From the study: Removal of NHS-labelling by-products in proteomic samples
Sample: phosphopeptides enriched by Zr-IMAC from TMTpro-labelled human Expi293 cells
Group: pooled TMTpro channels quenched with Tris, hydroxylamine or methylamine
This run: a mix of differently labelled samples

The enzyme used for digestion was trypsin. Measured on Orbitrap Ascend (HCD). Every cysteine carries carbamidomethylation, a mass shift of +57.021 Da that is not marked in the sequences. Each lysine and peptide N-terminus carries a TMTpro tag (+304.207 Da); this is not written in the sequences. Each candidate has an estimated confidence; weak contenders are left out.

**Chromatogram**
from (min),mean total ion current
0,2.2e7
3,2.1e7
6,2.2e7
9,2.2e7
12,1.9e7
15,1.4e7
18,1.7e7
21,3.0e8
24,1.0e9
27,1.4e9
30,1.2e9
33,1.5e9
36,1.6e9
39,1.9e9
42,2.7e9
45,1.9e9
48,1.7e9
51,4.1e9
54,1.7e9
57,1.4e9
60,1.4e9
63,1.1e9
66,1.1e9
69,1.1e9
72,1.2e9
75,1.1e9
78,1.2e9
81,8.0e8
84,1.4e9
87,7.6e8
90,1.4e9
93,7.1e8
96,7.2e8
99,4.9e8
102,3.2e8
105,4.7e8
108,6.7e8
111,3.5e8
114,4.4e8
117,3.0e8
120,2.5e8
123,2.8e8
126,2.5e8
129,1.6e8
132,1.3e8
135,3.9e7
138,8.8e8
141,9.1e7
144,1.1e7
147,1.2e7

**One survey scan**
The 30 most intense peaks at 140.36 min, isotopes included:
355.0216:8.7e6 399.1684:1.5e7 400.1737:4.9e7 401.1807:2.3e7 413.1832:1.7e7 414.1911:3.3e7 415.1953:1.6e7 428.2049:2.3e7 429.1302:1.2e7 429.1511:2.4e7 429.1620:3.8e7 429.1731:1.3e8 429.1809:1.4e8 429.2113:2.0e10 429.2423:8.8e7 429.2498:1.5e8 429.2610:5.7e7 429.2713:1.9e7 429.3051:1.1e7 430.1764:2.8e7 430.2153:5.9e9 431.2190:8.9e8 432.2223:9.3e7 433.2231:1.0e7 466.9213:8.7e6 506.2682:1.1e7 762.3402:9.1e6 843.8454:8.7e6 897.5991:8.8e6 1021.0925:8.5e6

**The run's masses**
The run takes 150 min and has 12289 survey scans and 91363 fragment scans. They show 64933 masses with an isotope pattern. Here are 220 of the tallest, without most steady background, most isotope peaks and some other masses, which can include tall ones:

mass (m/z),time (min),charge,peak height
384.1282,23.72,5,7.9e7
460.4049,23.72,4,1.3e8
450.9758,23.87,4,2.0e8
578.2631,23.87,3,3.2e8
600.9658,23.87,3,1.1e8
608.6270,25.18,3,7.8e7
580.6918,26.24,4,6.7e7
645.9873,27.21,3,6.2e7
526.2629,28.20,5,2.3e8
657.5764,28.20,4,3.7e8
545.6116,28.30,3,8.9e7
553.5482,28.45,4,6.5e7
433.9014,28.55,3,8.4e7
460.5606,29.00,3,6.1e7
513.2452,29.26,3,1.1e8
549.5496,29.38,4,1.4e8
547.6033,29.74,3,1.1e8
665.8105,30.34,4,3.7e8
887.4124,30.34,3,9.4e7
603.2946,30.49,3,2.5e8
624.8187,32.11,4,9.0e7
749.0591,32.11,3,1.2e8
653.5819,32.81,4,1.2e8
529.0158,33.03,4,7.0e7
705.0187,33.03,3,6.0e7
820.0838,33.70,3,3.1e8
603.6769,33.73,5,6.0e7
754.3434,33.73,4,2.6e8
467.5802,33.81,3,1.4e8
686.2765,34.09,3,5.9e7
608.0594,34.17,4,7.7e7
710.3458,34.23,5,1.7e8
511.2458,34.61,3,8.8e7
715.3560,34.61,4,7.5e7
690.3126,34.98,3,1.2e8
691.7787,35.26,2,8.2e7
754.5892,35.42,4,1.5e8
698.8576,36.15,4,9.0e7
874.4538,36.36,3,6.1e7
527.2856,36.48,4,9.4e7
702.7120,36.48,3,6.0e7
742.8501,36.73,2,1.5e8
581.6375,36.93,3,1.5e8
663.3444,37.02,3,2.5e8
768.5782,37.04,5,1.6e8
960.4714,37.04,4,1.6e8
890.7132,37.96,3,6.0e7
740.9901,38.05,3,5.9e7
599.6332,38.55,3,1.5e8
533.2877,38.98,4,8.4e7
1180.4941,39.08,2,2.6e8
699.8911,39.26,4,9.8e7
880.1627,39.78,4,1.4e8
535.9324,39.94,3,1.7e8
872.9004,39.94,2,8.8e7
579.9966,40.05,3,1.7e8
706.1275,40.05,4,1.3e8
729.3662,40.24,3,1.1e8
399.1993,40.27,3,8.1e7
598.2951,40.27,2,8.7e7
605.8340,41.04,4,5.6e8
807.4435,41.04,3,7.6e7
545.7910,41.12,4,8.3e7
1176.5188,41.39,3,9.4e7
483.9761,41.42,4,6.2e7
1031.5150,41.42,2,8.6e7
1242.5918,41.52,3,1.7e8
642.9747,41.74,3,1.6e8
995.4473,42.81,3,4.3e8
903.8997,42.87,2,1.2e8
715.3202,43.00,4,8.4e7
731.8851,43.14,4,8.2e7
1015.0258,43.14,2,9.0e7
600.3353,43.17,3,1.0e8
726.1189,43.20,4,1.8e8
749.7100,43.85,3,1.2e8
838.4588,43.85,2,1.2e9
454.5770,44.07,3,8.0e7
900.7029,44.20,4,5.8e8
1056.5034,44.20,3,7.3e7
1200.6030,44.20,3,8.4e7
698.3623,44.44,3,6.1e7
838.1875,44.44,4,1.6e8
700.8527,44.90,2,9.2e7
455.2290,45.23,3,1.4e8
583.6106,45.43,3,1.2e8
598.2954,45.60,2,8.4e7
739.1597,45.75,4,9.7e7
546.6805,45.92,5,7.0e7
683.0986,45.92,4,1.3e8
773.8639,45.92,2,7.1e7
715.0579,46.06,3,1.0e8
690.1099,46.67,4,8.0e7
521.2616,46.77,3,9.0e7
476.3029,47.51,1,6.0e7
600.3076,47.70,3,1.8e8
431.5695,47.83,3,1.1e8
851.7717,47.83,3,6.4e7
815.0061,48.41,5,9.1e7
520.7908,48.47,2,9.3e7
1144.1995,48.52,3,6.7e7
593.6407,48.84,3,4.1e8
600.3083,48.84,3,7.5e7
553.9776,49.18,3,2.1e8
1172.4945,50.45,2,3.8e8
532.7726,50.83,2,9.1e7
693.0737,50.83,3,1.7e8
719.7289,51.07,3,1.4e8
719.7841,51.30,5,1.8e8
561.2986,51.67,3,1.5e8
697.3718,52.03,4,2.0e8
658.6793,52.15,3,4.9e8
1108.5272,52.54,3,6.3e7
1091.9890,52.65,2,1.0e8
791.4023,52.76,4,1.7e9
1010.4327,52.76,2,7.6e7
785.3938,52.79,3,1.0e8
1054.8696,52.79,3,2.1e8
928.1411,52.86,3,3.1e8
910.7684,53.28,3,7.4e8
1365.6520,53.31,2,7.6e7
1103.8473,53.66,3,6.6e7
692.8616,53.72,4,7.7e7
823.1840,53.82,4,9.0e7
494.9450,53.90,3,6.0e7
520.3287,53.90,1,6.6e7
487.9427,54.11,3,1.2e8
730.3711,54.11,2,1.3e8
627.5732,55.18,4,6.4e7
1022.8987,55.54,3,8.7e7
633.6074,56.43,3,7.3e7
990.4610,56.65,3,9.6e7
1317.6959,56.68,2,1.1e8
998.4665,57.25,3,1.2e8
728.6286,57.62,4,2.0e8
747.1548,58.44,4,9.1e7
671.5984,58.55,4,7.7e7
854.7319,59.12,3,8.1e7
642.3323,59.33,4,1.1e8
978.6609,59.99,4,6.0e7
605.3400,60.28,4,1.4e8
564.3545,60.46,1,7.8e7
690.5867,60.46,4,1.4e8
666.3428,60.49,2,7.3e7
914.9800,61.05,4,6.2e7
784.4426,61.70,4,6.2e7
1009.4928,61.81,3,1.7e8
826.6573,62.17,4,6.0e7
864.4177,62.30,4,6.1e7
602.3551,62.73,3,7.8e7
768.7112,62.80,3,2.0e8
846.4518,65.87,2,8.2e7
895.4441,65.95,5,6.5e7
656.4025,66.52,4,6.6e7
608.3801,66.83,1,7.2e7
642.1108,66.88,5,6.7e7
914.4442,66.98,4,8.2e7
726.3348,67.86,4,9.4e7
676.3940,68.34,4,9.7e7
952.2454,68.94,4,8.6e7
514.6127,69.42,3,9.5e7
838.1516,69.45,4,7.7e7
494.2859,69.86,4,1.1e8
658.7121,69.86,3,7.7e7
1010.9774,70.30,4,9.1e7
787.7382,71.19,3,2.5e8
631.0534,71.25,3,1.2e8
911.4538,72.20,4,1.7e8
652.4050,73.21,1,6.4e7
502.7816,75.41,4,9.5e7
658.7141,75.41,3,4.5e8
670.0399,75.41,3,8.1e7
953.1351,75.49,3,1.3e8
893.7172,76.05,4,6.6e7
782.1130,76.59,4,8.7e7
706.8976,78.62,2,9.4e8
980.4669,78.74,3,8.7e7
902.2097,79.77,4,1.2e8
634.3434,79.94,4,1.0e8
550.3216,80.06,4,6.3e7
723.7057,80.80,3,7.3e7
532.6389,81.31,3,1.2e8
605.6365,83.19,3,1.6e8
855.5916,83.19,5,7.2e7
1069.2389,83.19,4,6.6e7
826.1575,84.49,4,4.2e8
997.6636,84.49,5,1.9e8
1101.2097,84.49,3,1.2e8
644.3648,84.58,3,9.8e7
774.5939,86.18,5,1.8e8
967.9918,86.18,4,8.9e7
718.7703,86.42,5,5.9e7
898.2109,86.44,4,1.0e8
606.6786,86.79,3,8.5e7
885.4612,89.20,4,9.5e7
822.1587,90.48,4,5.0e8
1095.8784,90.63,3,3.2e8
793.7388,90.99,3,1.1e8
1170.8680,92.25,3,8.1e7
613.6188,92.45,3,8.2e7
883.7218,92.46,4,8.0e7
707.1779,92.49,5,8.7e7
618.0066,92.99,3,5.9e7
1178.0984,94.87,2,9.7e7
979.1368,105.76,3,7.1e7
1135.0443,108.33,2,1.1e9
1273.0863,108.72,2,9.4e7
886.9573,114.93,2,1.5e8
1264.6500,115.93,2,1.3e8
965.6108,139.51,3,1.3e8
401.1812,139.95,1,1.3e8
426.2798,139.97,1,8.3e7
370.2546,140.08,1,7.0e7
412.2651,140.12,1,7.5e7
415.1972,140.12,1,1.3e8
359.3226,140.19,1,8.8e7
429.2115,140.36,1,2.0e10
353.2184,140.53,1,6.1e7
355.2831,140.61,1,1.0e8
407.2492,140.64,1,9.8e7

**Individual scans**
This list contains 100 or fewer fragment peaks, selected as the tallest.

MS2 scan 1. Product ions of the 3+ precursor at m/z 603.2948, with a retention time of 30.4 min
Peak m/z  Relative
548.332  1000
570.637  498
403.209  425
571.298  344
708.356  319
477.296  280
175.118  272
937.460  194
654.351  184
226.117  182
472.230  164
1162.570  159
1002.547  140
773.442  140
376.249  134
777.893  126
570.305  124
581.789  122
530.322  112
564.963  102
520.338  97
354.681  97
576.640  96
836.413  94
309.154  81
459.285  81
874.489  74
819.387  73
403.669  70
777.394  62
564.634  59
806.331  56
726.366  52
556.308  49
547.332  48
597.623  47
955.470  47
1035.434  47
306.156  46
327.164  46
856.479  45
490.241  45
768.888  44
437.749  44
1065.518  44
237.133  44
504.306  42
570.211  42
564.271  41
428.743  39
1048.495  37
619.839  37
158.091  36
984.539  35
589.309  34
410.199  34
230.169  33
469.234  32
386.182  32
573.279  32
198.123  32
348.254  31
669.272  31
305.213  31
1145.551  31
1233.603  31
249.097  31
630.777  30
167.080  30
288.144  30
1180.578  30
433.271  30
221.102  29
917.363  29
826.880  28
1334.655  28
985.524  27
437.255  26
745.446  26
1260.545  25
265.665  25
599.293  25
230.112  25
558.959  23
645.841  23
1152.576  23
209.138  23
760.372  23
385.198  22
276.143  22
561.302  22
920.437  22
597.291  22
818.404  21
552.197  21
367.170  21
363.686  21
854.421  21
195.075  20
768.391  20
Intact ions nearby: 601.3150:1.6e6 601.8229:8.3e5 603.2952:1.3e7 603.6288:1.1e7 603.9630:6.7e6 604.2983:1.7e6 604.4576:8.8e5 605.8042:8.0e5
Identified fragments:
158.091,y(1)-NH3+
175.118,y(1)+
198.123,PQ-CO internal
209.138,HV-CO internal
226.117,PQ internal
230.112,QT internal
237.133,HV internal
305.213,tag ion
306.156,y(2)+
309.154,PQT-H2O internal
327.164,PQT internal
348.254,a(1)+
354.681,y(6)-H3PO4++
367.170,TQH internal
376.249,b(1)+
385.198,y(3)-H2O+
386.182,y(3)-NH3+
403.209,y(3)+
403.669,y(6)++
459.285,b(2)-H2O+
469.234,y(8)-H3PO4++
472.230,y(4)-H3PO4+
477.296,b(2)+
520.338,a(3)+
530.322,b(3)-H2O+
548.332,b(3)+
552.197,y(4)-H2O+
561.302,b(8)-H2O++
570.211,y(4)+
570.305,b(8)++
570.637,precursor-H3PO4+++
571.298,y(5)-H3PO4+
581.789,y(10)-H3PO4++
597.291,precursor-H2O+++
597.623,precursor-NH3+++
619.839,b(9)++
630.777,y(10)++
654.351,b(10)-H3PO4++
669.272,y(5)+
708.356,y(6)-H3PO4+
745.446,a(5)+
768.391,b(12)-H3PO4++
773.442,b(5)+
806.331,y(6)+
836.413,y(7)-H3PO4+
856.479,b(6)-H2O+
874.489,b(6)+
917.363,y(7)-NH3+
937.460,y(8)-H3PO4+
984.539,b(7)-H2O+
985.524,b(7)-NH3+
1002.547,b(7)+
1035.434,y(8)+
1065.518,y(9)-H3PO4+
1162.570,y(10)-H3PO4+
1233.603,y(11)-H3PO4+
1260.545,y(10)+
1334.655,y(12)-H3PO4+
Peptide call: ATAPQTQHVS[+79.9663]PMR, probability 99%

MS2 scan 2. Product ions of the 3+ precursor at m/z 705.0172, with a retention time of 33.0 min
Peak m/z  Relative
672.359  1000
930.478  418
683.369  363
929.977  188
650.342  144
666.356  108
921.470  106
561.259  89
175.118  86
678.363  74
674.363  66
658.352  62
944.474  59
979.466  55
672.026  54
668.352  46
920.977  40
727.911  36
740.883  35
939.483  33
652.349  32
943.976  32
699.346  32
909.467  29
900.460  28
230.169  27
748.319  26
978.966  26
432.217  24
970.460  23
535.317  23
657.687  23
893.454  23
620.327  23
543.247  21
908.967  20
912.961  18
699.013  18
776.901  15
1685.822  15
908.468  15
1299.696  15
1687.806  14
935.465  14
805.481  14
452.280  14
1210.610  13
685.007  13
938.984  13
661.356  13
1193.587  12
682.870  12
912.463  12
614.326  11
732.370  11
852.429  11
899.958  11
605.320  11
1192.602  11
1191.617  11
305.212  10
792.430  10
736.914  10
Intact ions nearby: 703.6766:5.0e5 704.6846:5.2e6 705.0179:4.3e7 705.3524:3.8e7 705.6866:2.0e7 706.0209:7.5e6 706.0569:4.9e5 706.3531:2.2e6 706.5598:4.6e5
Identified fragments:
175.118,y(1)+
305.212,tag ion
432.217,y(3)+
452.280,b(1)+
535.317,b(2)-H3PO4+
543.247,y(4)-H2O+
561.259,y(4)+
650.342,b(3)-H3PO4+
672.359,precursor-H3PO4+++
674.363,y(8)-H2O++
683.369,y(8)++
699.013,precursor-H2O+++
699.346,precursor-NH3+++
727.911,b(7)-H3PO4++
732.370,y(9)-NH3++
740.883,y(9)++
748.319,b(3)+
776.901,b(7)++
792.430,b(8)-H3PO4++
805.481,DTRK internal
920.977,b(10)-H3PO4++
Peptide call: FT[+79.9663]DTRKDEQER, probability 98%

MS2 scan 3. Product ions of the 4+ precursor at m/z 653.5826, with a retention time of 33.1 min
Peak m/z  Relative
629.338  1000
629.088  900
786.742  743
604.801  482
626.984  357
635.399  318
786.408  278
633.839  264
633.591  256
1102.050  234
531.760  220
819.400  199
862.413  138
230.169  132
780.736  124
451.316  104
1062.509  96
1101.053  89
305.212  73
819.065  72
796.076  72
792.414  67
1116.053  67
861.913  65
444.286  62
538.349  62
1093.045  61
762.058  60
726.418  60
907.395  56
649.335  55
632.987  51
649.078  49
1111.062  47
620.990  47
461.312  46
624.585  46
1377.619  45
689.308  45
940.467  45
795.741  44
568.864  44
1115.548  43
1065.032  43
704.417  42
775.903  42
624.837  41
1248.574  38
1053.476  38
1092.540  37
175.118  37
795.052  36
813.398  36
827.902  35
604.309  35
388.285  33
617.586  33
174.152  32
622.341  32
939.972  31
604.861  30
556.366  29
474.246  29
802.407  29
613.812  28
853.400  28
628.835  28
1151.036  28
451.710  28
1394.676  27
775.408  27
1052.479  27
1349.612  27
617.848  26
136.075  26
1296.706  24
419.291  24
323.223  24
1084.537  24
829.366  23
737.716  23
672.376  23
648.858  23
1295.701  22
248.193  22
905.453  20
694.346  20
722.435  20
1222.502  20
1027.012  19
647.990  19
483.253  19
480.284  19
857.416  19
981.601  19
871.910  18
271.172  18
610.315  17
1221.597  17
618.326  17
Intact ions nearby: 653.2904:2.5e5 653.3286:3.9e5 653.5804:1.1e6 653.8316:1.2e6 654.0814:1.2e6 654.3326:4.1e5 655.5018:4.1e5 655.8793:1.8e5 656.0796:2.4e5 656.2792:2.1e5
Identified fragments:
271.172,b(2)-NH3++
305.212,tag ion
451.316,y(1)+
461.312,b(1)+
474.246,b(5)++
531.760,b(6)++
538.349,y(2)+
568.864,y(5)-H3PO4++
617.848,y(5)++
629.088,precursor-H3PO4++++
629.338,precursor-H3PO4++++ iso1
635.399,y(3)+
649.078,precursor-H2O++++
649.335,precursor-NH3++++
672.376,b(3)-NH3+
689.308,b(9)++
704.417,y(4)-H3PO4+
726.418,y(8)-H3PO4++
775.408,y(8)++
775.903,y(8)++ iso1
802.407,y(4)+
905.453,b(10)++
939.972,b(11)-H3PO4++
940.467,b(11)-H3PO4++ iso1
1027.012,y(13)-H3PO4++
1062.509,b(6)+
1248.574,b(8)+
1349.612,a(9)+
1377.619,b(9)+
Peptide call: RPMEEDGEEKS[+79.9663]PSK, probability 99%

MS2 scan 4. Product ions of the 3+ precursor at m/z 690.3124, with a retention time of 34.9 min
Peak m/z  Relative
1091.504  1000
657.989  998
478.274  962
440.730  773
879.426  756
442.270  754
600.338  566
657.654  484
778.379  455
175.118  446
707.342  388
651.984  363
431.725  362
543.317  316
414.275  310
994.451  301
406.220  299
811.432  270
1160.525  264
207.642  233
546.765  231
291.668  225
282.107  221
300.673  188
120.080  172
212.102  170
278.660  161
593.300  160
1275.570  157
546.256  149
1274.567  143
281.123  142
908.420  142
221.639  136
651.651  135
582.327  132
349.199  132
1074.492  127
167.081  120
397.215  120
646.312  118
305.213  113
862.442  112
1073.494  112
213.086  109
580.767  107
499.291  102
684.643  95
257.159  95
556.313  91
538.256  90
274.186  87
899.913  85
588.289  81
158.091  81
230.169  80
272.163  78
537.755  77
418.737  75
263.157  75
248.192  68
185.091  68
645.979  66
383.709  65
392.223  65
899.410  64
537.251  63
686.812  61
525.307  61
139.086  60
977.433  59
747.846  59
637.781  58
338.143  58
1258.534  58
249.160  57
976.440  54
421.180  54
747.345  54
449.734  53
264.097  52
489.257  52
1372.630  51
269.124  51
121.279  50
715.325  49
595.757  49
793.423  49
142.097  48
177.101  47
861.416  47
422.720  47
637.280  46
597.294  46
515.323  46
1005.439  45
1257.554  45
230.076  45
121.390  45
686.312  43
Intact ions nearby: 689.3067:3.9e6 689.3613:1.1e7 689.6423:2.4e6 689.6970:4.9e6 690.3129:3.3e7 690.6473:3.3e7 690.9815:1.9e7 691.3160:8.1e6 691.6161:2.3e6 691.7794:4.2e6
Identified fragments:
120.080,immonium F
158.091,y(1)-NH3+
175.118,y(1)+
185.091,PD-CO internal
212.102,PN internal
213.086,PD internal
221.639,b(1)++
230.076,ND internal
257.159,y(2)-NH3+
263.157,b(2)-H2O++
269.124,GPN internal
272.163,b(2)++
274.186,y(2)+
291.668,b(3)-H2O++
300.673,b(3)++
305.213,tag ion
349.199,b(4)++
397.215,b(5)-H2O++
406.220,b(5)++
414.275,a(1)+
440.730,b(6)-H3PO4++
442.270,b(1)+
478.274,y(4)+
489.257,b(7)-H3PO4++
515.323,a(2)+
525.307,b(2)-H2O+
537.251,y(10)-H2O++
537.755,y(10)-H2O++ iso1
538.256,y(10)-H2O++ iso2
543.317,b(2)+
546.256,y(10)++
546.765,b(8)-H3PO4++
580.767,y(11)-H3PO4++
582.327,b(3)-H2O+
593.300,y(5)+
595.757,b(8)++
597.294,b(9)-H3PO4++
600.338,b(3)+
637.280,b(9)-H2O++
637.781,y(12)-H3PO4++
657.654,precursor-H3PO4+++
657.989,precursor-H3PO4+++ iso1
684.643,precursor-NH3+++
686.312,y(13)-H3PO4++
686.812,y(13)-H3PO4++ iso1
707.342,y(6)+
747.345,b(12)-H3PO4++
747.846,b(12)-H3PO4++ iso1
778.379,y(7)+
793.423,b(5)-H2O+
811.432,b(5)+
861.416,y(8)-H2O+
879.426,y(8)+
976.440,y(9)-H2O+
977.433,y(9)-NH3+
994.451,y(9)+
1073.494,y(10)-H2O+
1074.492,y(10)-H2O+ iso1
1091.504,y(10)+
1160.525,y(11)-H3PO4+
1274.567,y(12)-H3PO4+
1275.570,y(12)-H3PO4+ iso1
Peptide call: HTGPNS[+79.9663]PDTANDGFVR, probability 99%

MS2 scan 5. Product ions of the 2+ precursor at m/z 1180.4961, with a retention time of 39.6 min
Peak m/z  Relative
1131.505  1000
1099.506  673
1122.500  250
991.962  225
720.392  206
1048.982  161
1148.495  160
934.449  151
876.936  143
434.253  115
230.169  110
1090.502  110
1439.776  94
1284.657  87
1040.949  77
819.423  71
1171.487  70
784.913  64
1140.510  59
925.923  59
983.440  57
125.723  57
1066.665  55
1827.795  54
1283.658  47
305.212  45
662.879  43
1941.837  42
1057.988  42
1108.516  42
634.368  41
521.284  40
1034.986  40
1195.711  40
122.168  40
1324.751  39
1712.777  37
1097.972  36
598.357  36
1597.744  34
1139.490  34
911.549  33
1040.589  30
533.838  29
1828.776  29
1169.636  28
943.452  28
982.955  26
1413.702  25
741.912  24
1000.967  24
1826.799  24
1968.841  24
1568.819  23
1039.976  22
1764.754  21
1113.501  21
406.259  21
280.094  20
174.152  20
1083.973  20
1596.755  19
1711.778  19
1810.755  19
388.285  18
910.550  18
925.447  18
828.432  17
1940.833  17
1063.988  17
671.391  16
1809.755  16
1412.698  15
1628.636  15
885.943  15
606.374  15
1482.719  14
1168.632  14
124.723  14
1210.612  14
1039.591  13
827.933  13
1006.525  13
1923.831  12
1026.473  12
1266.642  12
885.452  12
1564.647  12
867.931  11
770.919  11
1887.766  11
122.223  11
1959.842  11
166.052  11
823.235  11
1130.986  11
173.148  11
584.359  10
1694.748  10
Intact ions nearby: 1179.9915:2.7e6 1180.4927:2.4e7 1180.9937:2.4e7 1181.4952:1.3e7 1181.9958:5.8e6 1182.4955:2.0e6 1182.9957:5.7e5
Identified fragments:
166.052,y(1)+
280.094,y(2)+
305.212,tag ion
406.259,a(1)+
434.253,b(1)+
521.284,b(2)+
606.374,a(3)+
634.368,b(3)+
720.392,b(7)++
784.913,b(8)++
819.423,b(9)-H3PO4++
823.235,y(7)-H3PO4+
876.936,b(10)-H3PO4++
925.923,b(10)++
934.449,b(11)-H3PO4++
983.440,b(11)++
991.962,b(12)-H3PO4++
1040.949,b(12)++
1048.982,b(13)-H3PO4++
1066.665,b(4)+
1097.972,b(13)++
1131.505,precursor-H3PO4++
1148.495,precursor-CH4SO++
1171.487,precursor-H2O++
1195.711,b(5)+
1324.751,b(6)+
1439.776,b(7)+
1568.819,b(8)+
1628.636,y(11)-H3PO4+
Peptide call: ESLKEEDES[+79.9663]DDDNM[+15.9949], probability 99%

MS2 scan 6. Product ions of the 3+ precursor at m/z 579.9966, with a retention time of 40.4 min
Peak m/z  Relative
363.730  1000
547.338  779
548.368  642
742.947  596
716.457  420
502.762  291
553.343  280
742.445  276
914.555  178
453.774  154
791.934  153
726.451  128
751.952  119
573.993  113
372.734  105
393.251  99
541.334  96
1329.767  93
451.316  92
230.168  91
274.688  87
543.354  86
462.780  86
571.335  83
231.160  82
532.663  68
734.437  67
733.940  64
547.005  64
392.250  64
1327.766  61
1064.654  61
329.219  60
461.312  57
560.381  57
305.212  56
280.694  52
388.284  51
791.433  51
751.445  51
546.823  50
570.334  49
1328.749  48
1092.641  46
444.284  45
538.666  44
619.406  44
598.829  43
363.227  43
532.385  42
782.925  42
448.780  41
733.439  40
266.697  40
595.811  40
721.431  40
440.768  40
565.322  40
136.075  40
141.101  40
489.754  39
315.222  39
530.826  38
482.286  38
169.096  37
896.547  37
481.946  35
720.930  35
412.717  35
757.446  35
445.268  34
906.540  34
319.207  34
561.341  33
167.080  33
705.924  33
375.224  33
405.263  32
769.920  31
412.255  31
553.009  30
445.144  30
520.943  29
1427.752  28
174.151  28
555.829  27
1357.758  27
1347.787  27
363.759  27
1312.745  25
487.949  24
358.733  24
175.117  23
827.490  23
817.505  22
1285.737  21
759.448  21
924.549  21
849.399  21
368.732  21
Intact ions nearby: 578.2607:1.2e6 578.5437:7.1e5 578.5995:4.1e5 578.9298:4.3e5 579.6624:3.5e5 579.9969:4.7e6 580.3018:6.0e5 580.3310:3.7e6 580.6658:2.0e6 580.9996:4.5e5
Identified fragments:
141.101,PA-CO internal
169.096,PA internal
231.160,b(1)++
274.688,y(2)++
280.694,b(2)++
305.212,tag ion
329.219,b(3)++
358.733,y(4)++
363.730,b(4)-H3PO4++
412.255,b(5)-H3PO4++
412.717,b(4)++
448.780,y(6)-H2O++
451.316,y(1)+
461.312,b(1)+
462.780,b(6)-H3PO4++
502.762,b(6)-H2O++
532.385,a(2)+
543.354,b(2)-NH3+
546.823,b(8)-H3PO4++
547.338,precursor-H3PO4+++
548.368,y(2)+
560.381,b(2)+
573.993,precursor-H2O+++
595.811,b(8)++
619.406,y(3)+
716.457,y(4)+
726.451,b(4)-H3PO4+
817.505,y(5)+
896.547,y(6)-H2O+
914.555,y(6)+
924.549,b(6)-H3PO4+
1092.641,b(8)-H3PO4+
Peptide call: RVPS[+79.9663]PTPAPK, probability 99%

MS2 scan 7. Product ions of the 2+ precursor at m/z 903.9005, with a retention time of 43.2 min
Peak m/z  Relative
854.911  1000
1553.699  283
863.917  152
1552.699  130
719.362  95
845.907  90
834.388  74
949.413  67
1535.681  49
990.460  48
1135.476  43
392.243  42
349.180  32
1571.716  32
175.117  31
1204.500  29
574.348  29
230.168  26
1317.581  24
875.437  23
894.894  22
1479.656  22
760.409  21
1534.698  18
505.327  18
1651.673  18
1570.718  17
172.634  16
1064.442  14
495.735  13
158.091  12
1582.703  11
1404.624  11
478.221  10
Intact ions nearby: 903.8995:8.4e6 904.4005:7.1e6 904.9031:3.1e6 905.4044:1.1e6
Identified fragments:
158.091,y(1)-NH3+
175.117,y(1)+
349.180,y(3)+
392.243,b(1)+
478.221,y(4)+
505.327,b(2)+
574.348,b(3)-H3PO4+
719.362,y(6)+
760.409,b(5)-H3PO4+
834.388,y(7)+
854.911,precursor-H3PO4++
875.437,b(6)-H3PO4+
894.894,precursor-H2O++
949.413,y(8)+
990.460,b(7)-H3PO4+
1064.442,y(9)+
1135.476,y(10)+
1204.500,y(11)-H3PO4+
1317.581,y(12)-H3PO4+
1534.698,b(12)-H3PO4+
Peptide call: SIS[+79.9663]ADDDLQESSR, probability 99%

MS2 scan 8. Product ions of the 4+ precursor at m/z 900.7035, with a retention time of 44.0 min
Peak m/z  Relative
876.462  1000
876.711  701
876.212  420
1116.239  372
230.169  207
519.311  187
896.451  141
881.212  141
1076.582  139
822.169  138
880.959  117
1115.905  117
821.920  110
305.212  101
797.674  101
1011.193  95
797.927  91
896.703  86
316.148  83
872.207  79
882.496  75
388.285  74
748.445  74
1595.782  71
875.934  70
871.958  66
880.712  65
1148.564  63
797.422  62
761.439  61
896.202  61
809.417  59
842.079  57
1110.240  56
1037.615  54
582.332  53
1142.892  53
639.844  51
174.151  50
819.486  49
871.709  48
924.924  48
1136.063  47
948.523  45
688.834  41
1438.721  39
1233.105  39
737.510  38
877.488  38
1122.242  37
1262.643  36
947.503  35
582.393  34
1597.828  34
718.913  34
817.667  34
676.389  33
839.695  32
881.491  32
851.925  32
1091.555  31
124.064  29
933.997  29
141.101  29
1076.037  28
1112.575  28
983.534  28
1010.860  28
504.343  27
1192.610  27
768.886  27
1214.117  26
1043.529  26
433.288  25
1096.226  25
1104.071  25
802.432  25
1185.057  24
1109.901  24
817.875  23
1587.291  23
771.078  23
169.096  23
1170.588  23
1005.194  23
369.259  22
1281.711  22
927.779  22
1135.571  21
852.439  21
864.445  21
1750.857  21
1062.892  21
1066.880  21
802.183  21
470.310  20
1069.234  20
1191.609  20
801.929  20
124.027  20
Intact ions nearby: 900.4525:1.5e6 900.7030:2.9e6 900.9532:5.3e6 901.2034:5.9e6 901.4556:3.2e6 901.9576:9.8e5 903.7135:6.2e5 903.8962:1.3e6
Identified fragments:
305.212,tag ion
316.148,y(3)+
369.259,b(1)++
433.288,b(3)++
519.311,b(5)++
582.332,b(7)-H3PO4++
639.844,b(8)-H3PO4++
676.389,DGKA internal
688.834,b(8)++
737.510,b(1)+
748.445,y(4)+
768.886,b(10)-H3PO4++
817.875,b(10)++
819.486,y(5)+
842.079,b(16)+++
875.934,b(12)-H3PO4++
876.212,precursor-H3PO4++++
876.462,precursor-H3PO4++++ iso1
876.711,precursor-H3PO4++++ iso2
896.202,precursor-H2O++++
896.451,precursor-NH3++++
896.703,precursor-NH3++++ iso1
924.924,b(12)++
927.779,b(19)+++
933.997,y(13)++
948.523,y(6)+
983.534,y(14)++
1037.615,b(5)+
1076.582,y(8)+
1104.071,y(16)-NH3++
1112.575,y(16)++
1191.609,y(9)+
1192.610,y(9)+ iso1
1233.105,y(19)-H3PO4++
1262.643,y(10)+
1750.857,b(12)-H3PO4+
Peptide call: KGAGDGS[+79.9663]DEEVDGKADGAEAKPAE, probability 99%

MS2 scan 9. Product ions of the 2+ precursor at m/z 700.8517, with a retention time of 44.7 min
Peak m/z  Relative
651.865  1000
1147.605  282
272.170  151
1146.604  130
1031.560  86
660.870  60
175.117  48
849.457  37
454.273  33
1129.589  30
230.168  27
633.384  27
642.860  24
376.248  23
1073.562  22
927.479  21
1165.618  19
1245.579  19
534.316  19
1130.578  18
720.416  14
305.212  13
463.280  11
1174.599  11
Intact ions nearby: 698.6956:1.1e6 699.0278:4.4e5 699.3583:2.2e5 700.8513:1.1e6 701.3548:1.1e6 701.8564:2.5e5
Identified fragments:
175.117,y(1)+
272.170,y(2)+
305.212,tag ion
376.248,b(1)+
454.273,y(4)-H3PO4+
463.280,b(2)+
534.316,b(3)+
633.384,b(4)+
651.865,precursor-H3PO4++
720.416,b(5)+
849.457,b(6)+
927.479,y(9)-H3PO4+
1031.560,b(8)-H3PO4+
Peptide call: ASAVSELS[+79.9663]PR, probability 99%

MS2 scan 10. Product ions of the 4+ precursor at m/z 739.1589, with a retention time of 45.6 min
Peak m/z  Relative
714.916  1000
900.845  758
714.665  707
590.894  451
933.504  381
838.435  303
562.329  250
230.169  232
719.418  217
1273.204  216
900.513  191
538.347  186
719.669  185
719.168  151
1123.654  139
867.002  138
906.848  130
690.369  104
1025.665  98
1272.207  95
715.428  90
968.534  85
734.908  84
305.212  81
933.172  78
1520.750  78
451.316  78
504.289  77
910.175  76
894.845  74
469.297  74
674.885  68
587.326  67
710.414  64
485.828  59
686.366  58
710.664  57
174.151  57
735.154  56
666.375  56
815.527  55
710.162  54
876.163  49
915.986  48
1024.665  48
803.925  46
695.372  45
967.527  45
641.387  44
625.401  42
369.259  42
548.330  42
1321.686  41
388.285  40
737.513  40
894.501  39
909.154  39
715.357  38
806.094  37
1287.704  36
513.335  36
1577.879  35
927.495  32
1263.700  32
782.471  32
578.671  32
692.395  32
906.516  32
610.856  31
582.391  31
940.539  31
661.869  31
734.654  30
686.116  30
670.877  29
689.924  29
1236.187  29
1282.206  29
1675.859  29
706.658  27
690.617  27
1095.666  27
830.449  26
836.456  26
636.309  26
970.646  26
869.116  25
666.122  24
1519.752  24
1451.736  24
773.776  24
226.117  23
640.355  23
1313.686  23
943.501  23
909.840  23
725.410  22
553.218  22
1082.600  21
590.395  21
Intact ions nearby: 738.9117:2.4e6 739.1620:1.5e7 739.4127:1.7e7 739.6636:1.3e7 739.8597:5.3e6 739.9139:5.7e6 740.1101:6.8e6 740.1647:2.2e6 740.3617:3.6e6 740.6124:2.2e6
Identified fragments:
305.212,tag ion
369.259,b(1)++
451.316,y(1)+
469.297,b(3)++
485.828,y(3)++
538.347,y(2)+
562.329,b(5)++
590.894,y(5)++
610.856,b(6)++
625.401,y(6)-H3PO4++
666.375,b(7)-NH3++
674.885,b(7)++
689.924,y(7)-H3PO4++
714.665,precursor-H3PO4++++
714.916,precursor-H3PO4++++ iso1
734.654,precursor-H2O++++
734.908,precursor-NH3++++
735.154,precursor-NH3++++ iso1
737.513,b(1)+
803.925,b(9)++
806.094,b(13)+++
838.435,b(10)-H3PO4++
867.002,y(10)-H3PO4++
915.986,y(10)++
943.501,b(12)-H3PO4++
970.646,y(3)+
1123.654,b(5)+
1675.859,b(10)-H3PO4+
Peptide call: KAEGEPQEES[+79.9663]PLKSK, probability 99%

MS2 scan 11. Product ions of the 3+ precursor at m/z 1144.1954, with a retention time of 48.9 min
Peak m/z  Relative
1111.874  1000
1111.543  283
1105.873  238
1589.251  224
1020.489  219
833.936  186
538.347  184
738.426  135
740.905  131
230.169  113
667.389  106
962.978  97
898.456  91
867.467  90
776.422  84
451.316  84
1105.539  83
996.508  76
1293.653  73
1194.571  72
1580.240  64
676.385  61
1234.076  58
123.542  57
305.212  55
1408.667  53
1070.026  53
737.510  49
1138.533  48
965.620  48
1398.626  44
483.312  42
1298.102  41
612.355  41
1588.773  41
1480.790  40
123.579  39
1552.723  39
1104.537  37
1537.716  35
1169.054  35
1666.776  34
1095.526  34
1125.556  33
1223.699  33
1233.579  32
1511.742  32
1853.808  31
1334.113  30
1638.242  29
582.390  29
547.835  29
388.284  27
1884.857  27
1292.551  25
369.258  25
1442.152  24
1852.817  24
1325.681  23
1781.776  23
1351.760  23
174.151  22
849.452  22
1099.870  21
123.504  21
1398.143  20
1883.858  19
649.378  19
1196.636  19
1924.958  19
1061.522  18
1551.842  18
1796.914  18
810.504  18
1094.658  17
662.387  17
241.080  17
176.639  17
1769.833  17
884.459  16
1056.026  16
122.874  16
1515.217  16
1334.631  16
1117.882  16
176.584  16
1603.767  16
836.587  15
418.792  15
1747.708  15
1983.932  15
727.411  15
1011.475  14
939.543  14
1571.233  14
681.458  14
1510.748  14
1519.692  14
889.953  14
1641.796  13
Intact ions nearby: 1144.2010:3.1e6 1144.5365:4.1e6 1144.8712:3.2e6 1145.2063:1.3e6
Identified fragments:
305.212,tag ion
369.258,b(1)++
418.792,b(2)++
451.316,y(1)+
483.312,b(3)++
538.347,y(2)+
547.835,b(4)++
612.355,b(5)++
649.378,y(3)-H2O+
667.389,y(3)+
676.385,b(6)++
737.510,b(1)+
738.426,y(4)+
740.905,b(7)++
776.422,b(8)++
833.936,b(9)++
849.452,y(5)-H2O+
867.467,y(5)+
898.456,b(10)++
962.978,b(11)++
965.620,b(3)+
996.508,y(6)+
1020.489,b(12)++
1070.026,b(13)++
1094.658,b(4)+
1104.537,b(14)-H3PO4++
1111.543,precursor-H3PO4+++
1111.874,precursor-H3PO4+++ iso1
1125.556,y(7)+
1138.533,precursor-NH3+++
1169.054,b(15)-H3PO4++
1194.571,y(8)-H3PO4+
1223.699,b(5)+
1233.579,b(16)-H3PO4++
1234.076,b(16)-H3PO4++ iso1
1292.551,y(8)+
1298.102,b(17)-H3PO4++
1351.760,b(6)+
1398.143,b(19)-H3PO4++
1408.667,y(10)-H3PO4+
1480.790,b(7)+
1537.716,y(11)-H3PO4+
1551.842,b(8)+
1747.708,y(12)-NH3+
1781.776,y(13)-H3PO4+
1852.817,y(14)-H3PO4+
1853.808,y(14)-H3PO4+ iso1
1924.958,b(11)+
Peptide call: KVEEEQEADEEDVS[+79.9663]EEEAESK, probability 99%

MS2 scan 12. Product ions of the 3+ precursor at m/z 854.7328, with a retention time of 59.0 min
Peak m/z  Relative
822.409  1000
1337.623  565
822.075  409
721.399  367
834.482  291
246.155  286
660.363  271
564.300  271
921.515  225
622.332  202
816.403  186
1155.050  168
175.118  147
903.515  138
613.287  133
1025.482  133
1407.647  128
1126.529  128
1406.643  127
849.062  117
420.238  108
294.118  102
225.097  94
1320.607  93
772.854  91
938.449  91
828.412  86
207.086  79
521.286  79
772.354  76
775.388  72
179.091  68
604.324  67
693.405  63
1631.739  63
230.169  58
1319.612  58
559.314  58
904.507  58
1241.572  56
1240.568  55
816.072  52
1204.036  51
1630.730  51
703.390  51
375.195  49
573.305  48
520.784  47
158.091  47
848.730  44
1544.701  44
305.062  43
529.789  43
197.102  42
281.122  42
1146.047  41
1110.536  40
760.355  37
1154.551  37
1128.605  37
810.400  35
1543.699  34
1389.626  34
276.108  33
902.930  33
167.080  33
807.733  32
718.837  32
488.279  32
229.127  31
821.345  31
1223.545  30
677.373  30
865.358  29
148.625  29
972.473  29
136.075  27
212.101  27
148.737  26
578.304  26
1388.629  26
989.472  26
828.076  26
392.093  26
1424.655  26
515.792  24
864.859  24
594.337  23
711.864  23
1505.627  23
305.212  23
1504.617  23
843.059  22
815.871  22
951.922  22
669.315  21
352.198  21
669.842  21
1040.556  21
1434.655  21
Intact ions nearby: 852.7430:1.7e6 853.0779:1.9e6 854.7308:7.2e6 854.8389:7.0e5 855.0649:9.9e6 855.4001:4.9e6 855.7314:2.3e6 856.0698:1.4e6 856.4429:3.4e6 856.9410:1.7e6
Identified fragments:
136.075,immonium Y
158.091,y(1)-NH3+
175.118,y(1)+
197.102,SH-CO internal
207.086,SH-H2O internal
212.101,PN internal
225.097,SH internal
229.127,y(2)-NH3+
246.155,y(2)+
305.062,HS[+79.9663] internal
305.212,tag ion
375.195,y(3)+
392.093,SHS[+79.9663] internal
420.238,b(1)+
488.279,y(4)+
520.784,b(7)-H2O++
521.286,b(2)+
529.789,b(7)++
559.314,y(5)+
564.300,b(8)-H3PO4++
594.337,a(3)+
604.324,b(3)-H2O+
613.287,b(8)++
622.332,b(3)+
660.363,y(6)+
669.315,y(12)++
669.842,b(10)-H3PO4++
693.405,a(4)+
703.390,b(4)-H2O+
718.837,b(10)++
721.399,b(4)+
760.355,b(11)-H2O++
772.354,y(14)-H3PO4++
772.854,y(14)-H3PO4++ iso1
775.388,y(7)+
815.871,y(15)-H3PO4++
821.345,y(14)++
822.075,precursor-H3PO4+++
822.409,precursor-H3PO4+++ iso1
834.482,b(5)+
848.730,precursor-H2O+++
849.062,precursor-NH3+++
864.859,y(15)++
865.358,y(15)++ iso1
902.930,b(14)-H3PO4++
921.515,b(6)+
938.449,y(8)+
951.922,b(14)++
972.473,y(18)-H3PO4++
1025.482,y(9)+
1040.556,b(7)-H2O+
1126.529,y(10)+
1223.545,y(11)-NH3+
1240.568,y(11)+
1241.572,y(11)+ iso1
1319.612,y(12)-H2O+
1320.607,y(12)-NH3+
1337.623,y(12)+
1406.643,y(13)-H3PO4+
1407.647,y(13)-H3PO4+ iso1
1504.617,y(13)+
1505.627,y(13)+ iso1
1543.699,y(14)-H3PO4+
1544.701,y(14)-H3PO4+ iso1
1630.730,y(15)-H3PO4+
1631.739,y(15)-H3PO4+ iso1
Peptide call: DTTVISHS[+79.9663]PNTSYDTALEAR, probability 99%

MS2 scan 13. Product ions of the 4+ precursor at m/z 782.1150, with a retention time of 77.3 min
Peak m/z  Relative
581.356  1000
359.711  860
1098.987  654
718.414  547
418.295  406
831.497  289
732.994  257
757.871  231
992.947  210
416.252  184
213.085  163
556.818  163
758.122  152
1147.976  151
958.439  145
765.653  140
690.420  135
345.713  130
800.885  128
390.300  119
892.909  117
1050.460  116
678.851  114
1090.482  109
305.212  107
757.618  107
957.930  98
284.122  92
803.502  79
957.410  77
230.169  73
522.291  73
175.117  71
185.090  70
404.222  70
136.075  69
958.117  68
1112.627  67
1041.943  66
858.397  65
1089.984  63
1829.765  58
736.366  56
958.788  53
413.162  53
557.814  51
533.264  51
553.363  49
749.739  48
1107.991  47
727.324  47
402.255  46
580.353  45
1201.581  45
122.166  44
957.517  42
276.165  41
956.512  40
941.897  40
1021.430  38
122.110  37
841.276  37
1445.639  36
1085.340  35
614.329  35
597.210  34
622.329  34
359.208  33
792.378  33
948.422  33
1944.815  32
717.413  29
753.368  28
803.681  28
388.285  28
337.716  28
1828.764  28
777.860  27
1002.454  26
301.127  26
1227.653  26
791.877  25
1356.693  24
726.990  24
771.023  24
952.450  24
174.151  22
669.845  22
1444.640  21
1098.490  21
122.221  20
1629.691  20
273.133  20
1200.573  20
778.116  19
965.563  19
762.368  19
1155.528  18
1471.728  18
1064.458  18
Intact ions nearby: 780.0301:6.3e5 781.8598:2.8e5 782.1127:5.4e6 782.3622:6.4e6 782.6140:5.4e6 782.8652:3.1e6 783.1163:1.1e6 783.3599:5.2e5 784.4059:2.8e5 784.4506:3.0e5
Identified fragments:
136.075,immonium Y
175.117,y(1)+
185.090,PD-CO internal
213.085,PD internal
273.133,YH-CO internal
276.165,y(2)+
284.122,PDA internal
301.127,YH internal
305.212,tag ion
359.711,b(3)++
390.300,a(1)+
404.222,y(3)+
413.162,PDAE internal
416.252,b(4)++
418.295,b(1)+
522.291,b(6)++
533.264,y(4)+
553.363,a(2)+
556.818,y(6)++
557.814,b(7)++
581.356,b(2)+
614.329,y(7)++
622.329,b(8)++
669.845,y(8)-H2O++
678.851,y(8)++
690.420,a(3)+
718.414,b(3)+
736.366,y(9)++
757.618,precursor-H3PO4++++
757.871,precursor-H3PO4++++ iso1
758.122,precursor-H3PO4++++ iso2
765.653,y(16)+++
777.860,precursor-NH3++++
778.116,precursor-NH3++++ iso1
791.877,y(10)-H2O++
792.378,y(10)-NH3++
800.885,y(10)++
803.502,a(4)+
831.497,b(4)+
858.397,y(11)++
892.909,y(12)-H3PO4++
941.897,y(12)++
965.563,y(5)+
992.947,y(14)-H3PO4++
1041.943,y(14)++
1050.460,y(15)-H3PO4++
1098.987,y(16)-H3PO4++
1112.627,y(6)+
1147.976,y(16)++
1155.528,y(17)-H3PO4++
1227.653,y(7)+
1356.693,y(8)+
1471.728,y(9)+
Peptide call: IYHLPDAES[+79.9663]DEDEDFKEQTR, probability 99%

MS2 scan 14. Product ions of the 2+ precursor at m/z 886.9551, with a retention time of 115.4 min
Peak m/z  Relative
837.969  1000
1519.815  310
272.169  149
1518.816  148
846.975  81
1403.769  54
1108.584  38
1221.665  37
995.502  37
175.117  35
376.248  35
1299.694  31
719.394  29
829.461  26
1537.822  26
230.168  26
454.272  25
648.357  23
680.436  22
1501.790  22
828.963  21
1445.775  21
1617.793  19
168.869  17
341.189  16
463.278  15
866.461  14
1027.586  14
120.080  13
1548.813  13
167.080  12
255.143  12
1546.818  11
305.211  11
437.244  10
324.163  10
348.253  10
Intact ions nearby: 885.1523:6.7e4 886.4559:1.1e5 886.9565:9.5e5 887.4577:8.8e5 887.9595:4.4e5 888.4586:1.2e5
Identified fragments:
120.080,immonium F
175.117,y(1)+
255.143,y(2)-NH3+
272.169,y(2)+
305.211,tag ion
341.189,y(3)-H3PO4+
348.253,a(1)+
376.248,b(1)+
454.272,y(4)-H3PO4+
463.278,b(2)+
648.357,b(4)+
680.436,y(6)-H3PO4+
719.394,b(5)+
837.969,precursor-H3PO4++
866.461,b(6)+
995.502,b(7)+
1027.586,y(9)-H3PO4+
1108.584,b(8)+
1221.665,b(9)+
1299.694,y(12)-H3PO4+
1403.769,b(11)-H3PO4+
Peptide call: ASGQAFELILS[+79.9663]PR, probability 99%

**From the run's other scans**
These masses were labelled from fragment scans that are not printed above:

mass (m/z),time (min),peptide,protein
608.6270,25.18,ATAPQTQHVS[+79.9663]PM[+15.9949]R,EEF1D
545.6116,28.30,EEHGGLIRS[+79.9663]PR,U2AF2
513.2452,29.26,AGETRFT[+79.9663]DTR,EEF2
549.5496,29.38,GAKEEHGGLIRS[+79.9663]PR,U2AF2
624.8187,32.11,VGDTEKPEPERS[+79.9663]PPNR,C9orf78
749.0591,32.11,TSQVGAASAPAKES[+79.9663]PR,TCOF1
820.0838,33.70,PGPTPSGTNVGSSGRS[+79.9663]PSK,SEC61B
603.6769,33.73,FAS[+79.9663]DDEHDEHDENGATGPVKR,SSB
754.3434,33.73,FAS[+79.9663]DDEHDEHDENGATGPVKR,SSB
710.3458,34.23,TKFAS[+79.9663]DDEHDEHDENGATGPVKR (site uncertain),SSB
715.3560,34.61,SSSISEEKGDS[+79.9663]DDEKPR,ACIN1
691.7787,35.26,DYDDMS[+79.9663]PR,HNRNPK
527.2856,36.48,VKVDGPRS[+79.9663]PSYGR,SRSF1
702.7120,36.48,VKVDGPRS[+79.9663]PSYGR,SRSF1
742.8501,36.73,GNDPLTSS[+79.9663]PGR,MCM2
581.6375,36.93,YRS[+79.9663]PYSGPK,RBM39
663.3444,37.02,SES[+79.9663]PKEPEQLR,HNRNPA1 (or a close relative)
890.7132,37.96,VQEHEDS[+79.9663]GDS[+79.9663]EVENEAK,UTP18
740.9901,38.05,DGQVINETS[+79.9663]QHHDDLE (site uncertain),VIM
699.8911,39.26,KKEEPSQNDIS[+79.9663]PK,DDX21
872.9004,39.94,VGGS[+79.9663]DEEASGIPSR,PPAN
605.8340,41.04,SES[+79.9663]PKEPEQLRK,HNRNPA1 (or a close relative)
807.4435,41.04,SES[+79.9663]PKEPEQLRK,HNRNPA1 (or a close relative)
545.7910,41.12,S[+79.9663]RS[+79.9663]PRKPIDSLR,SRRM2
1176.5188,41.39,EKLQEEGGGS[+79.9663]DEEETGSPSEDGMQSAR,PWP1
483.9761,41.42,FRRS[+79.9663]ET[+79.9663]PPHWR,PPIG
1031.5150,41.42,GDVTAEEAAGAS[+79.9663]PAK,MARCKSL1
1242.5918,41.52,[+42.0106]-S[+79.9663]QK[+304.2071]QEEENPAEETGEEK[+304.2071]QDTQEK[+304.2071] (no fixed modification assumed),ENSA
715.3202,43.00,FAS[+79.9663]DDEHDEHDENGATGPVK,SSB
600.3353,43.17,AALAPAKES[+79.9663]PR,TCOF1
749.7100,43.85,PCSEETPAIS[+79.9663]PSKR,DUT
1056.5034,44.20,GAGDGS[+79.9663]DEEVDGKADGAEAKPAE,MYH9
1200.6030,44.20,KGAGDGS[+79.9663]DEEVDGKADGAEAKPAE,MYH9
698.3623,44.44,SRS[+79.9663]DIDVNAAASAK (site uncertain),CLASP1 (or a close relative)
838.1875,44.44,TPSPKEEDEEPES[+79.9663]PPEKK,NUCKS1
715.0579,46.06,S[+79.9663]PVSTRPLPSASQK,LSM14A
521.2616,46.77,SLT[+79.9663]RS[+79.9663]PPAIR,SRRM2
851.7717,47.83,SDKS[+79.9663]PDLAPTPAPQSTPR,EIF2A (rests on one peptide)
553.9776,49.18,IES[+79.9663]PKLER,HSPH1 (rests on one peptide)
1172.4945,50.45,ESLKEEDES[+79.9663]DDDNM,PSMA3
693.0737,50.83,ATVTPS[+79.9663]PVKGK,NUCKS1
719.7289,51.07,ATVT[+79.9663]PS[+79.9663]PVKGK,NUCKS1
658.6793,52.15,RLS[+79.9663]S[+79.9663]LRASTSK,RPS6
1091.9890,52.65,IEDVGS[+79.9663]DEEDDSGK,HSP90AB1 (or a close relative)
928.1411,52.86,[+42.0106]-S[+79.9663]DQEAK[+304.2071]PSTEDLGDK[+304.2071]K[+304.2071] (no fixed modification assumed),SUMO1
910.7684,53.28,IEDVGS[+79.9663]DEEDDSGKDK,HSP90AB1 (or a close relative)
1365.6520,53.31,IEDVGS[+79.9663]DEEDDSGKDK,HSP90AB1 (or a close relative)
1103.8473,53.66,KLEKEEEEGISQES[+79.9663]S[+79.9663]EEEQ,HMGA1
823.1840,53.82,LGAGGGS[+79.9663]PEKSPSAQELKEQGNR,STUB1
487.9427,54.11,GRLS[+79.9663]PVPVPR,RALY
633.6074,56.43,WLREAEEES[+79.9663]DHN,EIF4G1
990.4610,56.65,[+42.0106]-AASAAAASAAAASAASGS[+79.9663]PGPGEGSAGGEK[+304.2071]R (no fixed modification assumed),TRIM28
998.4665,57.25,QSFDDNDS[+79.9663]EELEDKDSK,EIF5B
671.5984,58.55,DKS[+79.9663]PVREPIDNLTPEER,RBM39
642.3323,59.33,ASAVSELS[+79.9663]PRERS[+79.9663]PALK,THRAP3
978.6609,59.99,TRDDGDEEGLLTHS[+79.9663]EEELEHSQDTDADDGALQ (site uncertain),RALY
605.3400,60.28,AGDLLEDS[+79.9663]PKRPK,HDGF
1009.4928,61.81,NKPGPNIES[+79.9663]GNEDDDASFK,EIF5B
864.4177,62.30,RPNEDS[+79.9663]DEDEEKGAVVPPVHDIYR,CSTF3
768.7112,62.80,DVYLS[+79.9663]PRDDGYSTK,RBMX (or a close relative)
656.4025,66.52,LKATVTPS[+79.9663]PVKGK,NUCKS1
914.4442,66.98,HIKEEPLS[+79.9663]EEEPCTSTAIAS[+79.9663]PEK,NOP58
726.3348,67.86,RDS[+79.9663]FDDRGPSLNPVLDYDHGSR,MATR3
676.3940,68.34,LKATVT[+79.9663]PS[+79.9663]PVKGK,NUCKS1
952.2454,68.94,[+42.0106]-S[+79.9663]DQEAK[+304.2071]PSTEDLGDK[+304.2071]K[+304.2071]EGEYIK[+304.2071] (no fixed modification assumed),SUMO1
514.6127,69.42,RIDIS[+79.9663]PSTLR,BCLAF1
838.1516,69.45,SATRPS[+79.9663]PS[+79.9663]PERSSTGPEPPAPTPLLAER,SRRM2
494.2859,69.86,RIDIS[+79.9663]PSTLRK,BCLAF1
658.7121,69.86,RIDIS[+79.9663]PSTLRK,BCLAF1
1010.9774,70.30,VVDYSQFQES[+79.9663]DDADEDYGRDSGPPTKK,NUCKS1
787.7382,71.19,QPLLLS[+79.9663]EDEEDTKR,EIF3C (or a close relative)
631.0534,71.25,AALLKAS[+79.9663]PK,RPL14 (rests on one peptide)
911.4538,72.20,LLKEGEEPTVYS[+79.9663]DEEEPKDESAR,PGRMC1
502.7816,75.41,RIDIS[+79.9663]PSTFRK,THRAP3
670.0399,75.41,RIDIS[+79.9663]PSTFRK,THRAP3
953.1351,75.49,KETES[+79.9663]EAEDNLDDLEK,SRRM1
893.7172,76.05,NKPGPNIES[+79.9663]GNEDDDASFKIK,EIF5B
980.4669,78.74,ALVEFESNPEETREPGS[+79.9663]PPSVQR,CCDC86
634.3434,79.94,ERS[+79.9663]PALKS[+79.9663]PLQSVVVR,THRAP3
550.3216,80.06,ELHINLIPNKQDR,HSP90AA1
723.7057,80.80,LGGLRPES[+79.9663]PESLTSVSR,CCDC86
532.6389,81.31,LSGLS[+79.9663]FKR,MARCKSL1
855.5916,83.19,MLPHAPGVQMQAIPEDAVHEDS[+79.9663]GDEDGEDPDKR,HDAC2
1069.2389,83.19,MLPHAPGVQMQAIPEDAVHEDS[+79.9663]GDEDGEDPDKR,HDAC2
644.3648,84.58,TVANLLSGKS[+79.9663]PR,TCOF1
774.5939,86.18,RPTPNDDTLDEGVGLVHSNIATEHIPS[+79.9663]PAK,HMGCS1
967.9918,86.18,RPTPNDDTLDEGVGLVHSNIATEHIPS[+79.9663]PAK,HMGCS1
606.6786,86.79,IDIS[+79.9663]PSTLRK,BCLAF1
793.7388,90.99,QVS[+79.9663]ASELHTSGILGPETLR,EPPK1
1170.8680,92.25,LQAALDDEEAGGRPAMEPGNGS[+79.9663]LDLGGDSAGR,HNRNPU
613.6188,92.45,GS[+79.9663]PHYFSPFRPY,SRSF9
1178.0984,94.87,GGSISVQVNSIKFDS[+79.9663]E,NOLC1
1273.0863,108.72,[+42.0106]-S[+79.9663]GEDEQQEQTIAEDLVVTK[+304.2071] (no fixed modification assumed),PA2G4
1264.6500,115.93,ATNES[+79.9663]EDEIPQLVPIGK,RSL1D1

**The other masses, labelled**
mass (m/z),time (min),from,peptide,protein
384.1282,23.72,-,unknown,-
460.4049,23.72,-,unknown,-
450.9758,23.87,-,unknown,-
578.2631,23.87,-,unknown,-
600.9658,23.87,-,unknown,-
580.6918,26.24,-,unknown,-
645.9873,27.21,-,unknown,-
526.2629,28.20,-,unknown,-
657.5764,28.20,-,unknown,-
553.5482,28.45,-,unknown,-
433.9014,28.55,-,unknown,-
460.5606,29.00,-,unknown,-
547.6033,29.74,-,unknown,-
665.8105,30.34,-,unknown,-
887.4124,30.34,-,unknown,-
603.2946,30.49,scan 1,ATAPQTQHVS[+79.9663]PMR,EEF1D
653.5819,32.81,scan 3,RPMEEDGEEKS[+79.9663]PSK,ILF3
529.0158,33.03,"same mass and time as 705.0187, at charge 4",FT[+79.9663]DTRKDEQER,EEF2
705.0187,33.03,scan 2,FT[+79.9663]DTRKDEQER,EEF2
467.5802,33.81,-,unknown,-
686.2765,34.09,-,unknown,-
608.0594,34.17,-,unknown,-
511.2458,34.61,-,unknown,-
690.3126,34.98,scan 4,HTGPNS[+79.9663]PDTANDGFVR,HNRNPH1 (or a close relative)
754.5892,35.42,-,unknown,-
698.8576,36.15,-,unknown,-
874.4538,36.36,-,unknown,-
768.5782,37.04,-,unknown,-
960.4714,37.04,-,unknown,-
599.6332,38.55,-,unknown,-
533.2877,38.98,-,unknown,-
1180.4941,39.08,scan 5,ESLKEEDES[+79.9663]DDDNM[+15.9949],PSMA3
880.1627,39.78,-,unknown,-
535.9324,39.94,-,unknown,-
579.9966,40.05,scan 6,RVPS[+79.9663]PTPAPK,SRRM2
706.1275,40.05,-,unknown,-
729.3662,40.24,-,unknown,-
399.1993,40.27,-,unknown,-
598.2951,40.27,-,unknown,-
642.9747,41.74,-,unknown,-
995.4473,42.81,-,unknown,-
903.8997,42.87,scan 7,SIS[+79.9663]ADDDLQESSR,NELFE
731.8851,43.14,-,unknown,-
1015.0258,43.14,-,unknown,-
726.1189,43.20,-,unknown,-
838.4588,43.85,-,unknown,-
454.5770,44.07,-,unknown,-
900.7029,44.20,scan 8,KGAGDGS[+79.9663]DEEVDGKADGAEAKPAE,MYH9
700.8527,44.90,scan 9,ASAVSELS[+79.9663]PR,THRAP3
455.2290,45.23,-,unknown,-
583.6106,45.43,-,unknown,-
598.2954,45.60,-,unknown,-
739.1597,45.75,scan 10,KAEGEPQEES[+79.9663]PLKSK,BCLAF1
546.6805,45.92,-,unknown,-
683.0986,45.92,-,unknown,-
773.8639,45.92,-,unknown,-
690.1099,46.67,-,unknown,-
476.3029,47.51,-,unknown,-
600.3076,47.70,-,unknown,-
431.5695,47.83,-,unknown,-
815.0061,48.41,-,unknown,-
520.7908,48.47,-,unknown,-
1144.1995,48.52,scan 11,KVEEEQEADEEDVS[+79.9663]EEEAESK,TMX1
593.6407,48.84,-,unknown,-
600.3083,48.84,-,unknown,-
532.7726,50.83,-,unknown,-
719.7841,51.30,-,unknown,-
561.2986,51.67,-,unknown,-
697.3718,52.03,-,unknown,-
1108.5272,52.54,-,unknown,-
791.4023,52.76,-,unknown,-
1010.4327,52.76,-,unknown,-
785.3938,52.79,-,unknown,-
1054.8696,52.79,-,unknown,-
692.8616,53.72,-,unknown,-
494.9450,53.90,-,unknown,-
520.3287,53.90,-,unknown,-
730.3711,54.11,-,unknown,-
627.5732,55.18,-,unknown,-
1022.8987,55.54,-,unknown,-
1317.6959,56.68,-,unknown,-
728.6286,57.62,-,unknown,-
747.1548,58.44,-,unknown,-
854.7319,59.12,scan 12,DTTVISHS[+79.9663]PNTSYDTALEAR,AMOT
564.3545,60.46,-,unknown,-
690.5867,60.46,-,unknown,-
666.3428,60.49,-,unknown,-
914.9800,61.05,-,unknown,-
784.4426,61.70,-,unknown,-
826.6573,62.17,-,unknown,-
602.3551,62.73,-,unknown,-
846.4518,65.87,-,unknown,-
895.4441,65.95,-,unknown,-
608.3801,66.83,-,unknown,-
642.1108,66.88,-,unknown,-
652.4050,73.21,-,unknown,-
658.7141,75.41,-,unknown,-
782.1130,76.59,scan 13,IYHLPDAES[+79.9663]DEDEDFKEQTR,SEPTIN2
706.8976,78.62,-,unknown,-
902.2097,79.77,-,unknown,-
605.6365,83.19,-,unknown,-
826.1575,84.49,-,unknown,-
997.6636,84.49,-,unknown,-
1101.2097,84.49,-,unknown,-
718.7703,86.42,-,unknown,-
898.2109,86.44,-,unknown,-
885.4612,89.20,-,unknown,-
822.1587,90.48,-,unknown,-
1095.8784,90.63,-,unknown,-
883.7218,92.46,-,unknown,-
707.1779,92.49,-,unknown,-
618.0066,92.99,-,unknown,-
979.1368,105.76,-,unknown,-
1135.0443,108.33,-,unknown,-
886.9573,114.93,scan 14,ASGQAFELILS[+79.9663]PR,STMN1
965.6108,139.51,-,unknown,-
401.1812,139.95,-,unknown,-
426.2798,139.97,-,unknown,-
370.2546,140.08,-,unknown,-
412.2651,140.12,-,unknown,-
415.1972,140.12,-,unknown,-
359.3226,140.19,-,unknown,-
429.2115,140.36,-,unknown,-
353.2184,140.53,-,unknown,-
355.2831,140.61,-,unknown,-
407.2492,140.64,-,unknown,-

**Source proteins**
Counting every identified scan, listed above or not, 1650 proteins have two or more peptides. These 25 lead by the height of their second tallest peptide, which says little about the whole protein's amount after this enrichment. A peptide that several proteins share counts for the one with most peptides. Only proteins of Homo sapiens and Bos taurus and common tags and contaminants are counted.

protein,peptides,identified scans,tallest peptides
"Heterogeneous nuclear ribonucleoprotein A1 (HNRNPA1, P09651)",6,24,5.6e8 2.5e8 2.1e7
"Lupus La protein (SSB, P05455)",5,49,2.6e8 1.7e8 8.4e7
"Nuclear ubiquitous casein and cyclin-dependent kinase substrate 1 (NUCKS1, Q9H1E3)",25,136,1.7e8 1.6e8 1.1e8
"DNA replication licensing factor MCM2 (MCM2, P49736)",12,69,2.7e8 1.5e8 3.7e7
"Eukaryotic translation initiation factor 5B (EIF5B, O60841)",21,146,1.7e8 1.2e8 6.6e7
"Thyroid hormone receptor-associated protein 3 (THRAP3, Q9Y2W1)",26,66,1.1e8 1.0e8 9.5e7
"Heat shock protein HSP 90-beta (HSP90AB1, P08238)",21,65,7.4e8 1.0e8 1.6e7
"Treacle protein (TCOF1, Q13428)",29,56,1.2e8 1.0e8 9.8e7
"Serine/arginine repetitive matrix protein 1 (SRRM1, Q8IYB3)",44,172,1.3e8 9.9e7 5.7e7
"Bcl-2-associated transcription factor 1 (BCLAF1, Q9NYF8)",35,92,1.1e8 9.7e7 9.5e7
"Serine/arginine repetitive matrix protein 2 (SRRM2, Q9UQ35)",109,342,1.7e8 9.0e7 8.3e7
"Splicing factor U2AF 65 kDa subunit (U2AF2, P26368)",3,11,1.4e8 8.9e7 1.6e7
"MARCKS-related protein (MARCKSL1, P49006)",10,34,1.2e8 8.6e7 2.9e7
"Small ubiquitin-related modifier 1 (SUMO1, P63165)",3,9,3.1e8 8.6e7 4.7e6
"ATP-binding cassette sub-family F member 1 (ABCF1, Q8NE71)",15,56,1.5e8 8.2e7 2.3e7
"RNA-binding protein 39 (RBM39, Q14498)",4,9,1.5e8 7.7e7 1.0e6
"Coiled-coil domain-containing protein 86 (CCDC86, Q9H6F5)",11,44,8.7e7 7.3e7 3.0e7
"Myosin-9 (MYH9, P35579)",4,16,5.8e8 7.3e7 9.0e6
"RNA-binding protein Raly (RALY, Q9UKM9)",6,38,1.2e8 6.0e7 2.6e6
"Elongation factor 2 (EEF2, P13639)",4,13,1.1e8 6.0e7 4.6e6
"Stathmin (STMN1, P16949)",7,39,1.5e8 5.4e7 3.7e7
"Myristoylated alanine-rich C-kinase substrate (MARCKS, P29966)",10,34,5.6e7 5.3e7 1.9e7
"Hepatoma-derived growth factor (HDGF, P51858)",9,44,1.4e8 5.0e7 4.7e7
"Nucleolar RNA helicase 2 (DDX21, Q9NR30)",12,25,9.8e7 4.9e7 3.3e7
"Pinin (PNN, Q9H307)",4,10,5.6e7 4.8e7 2.9e7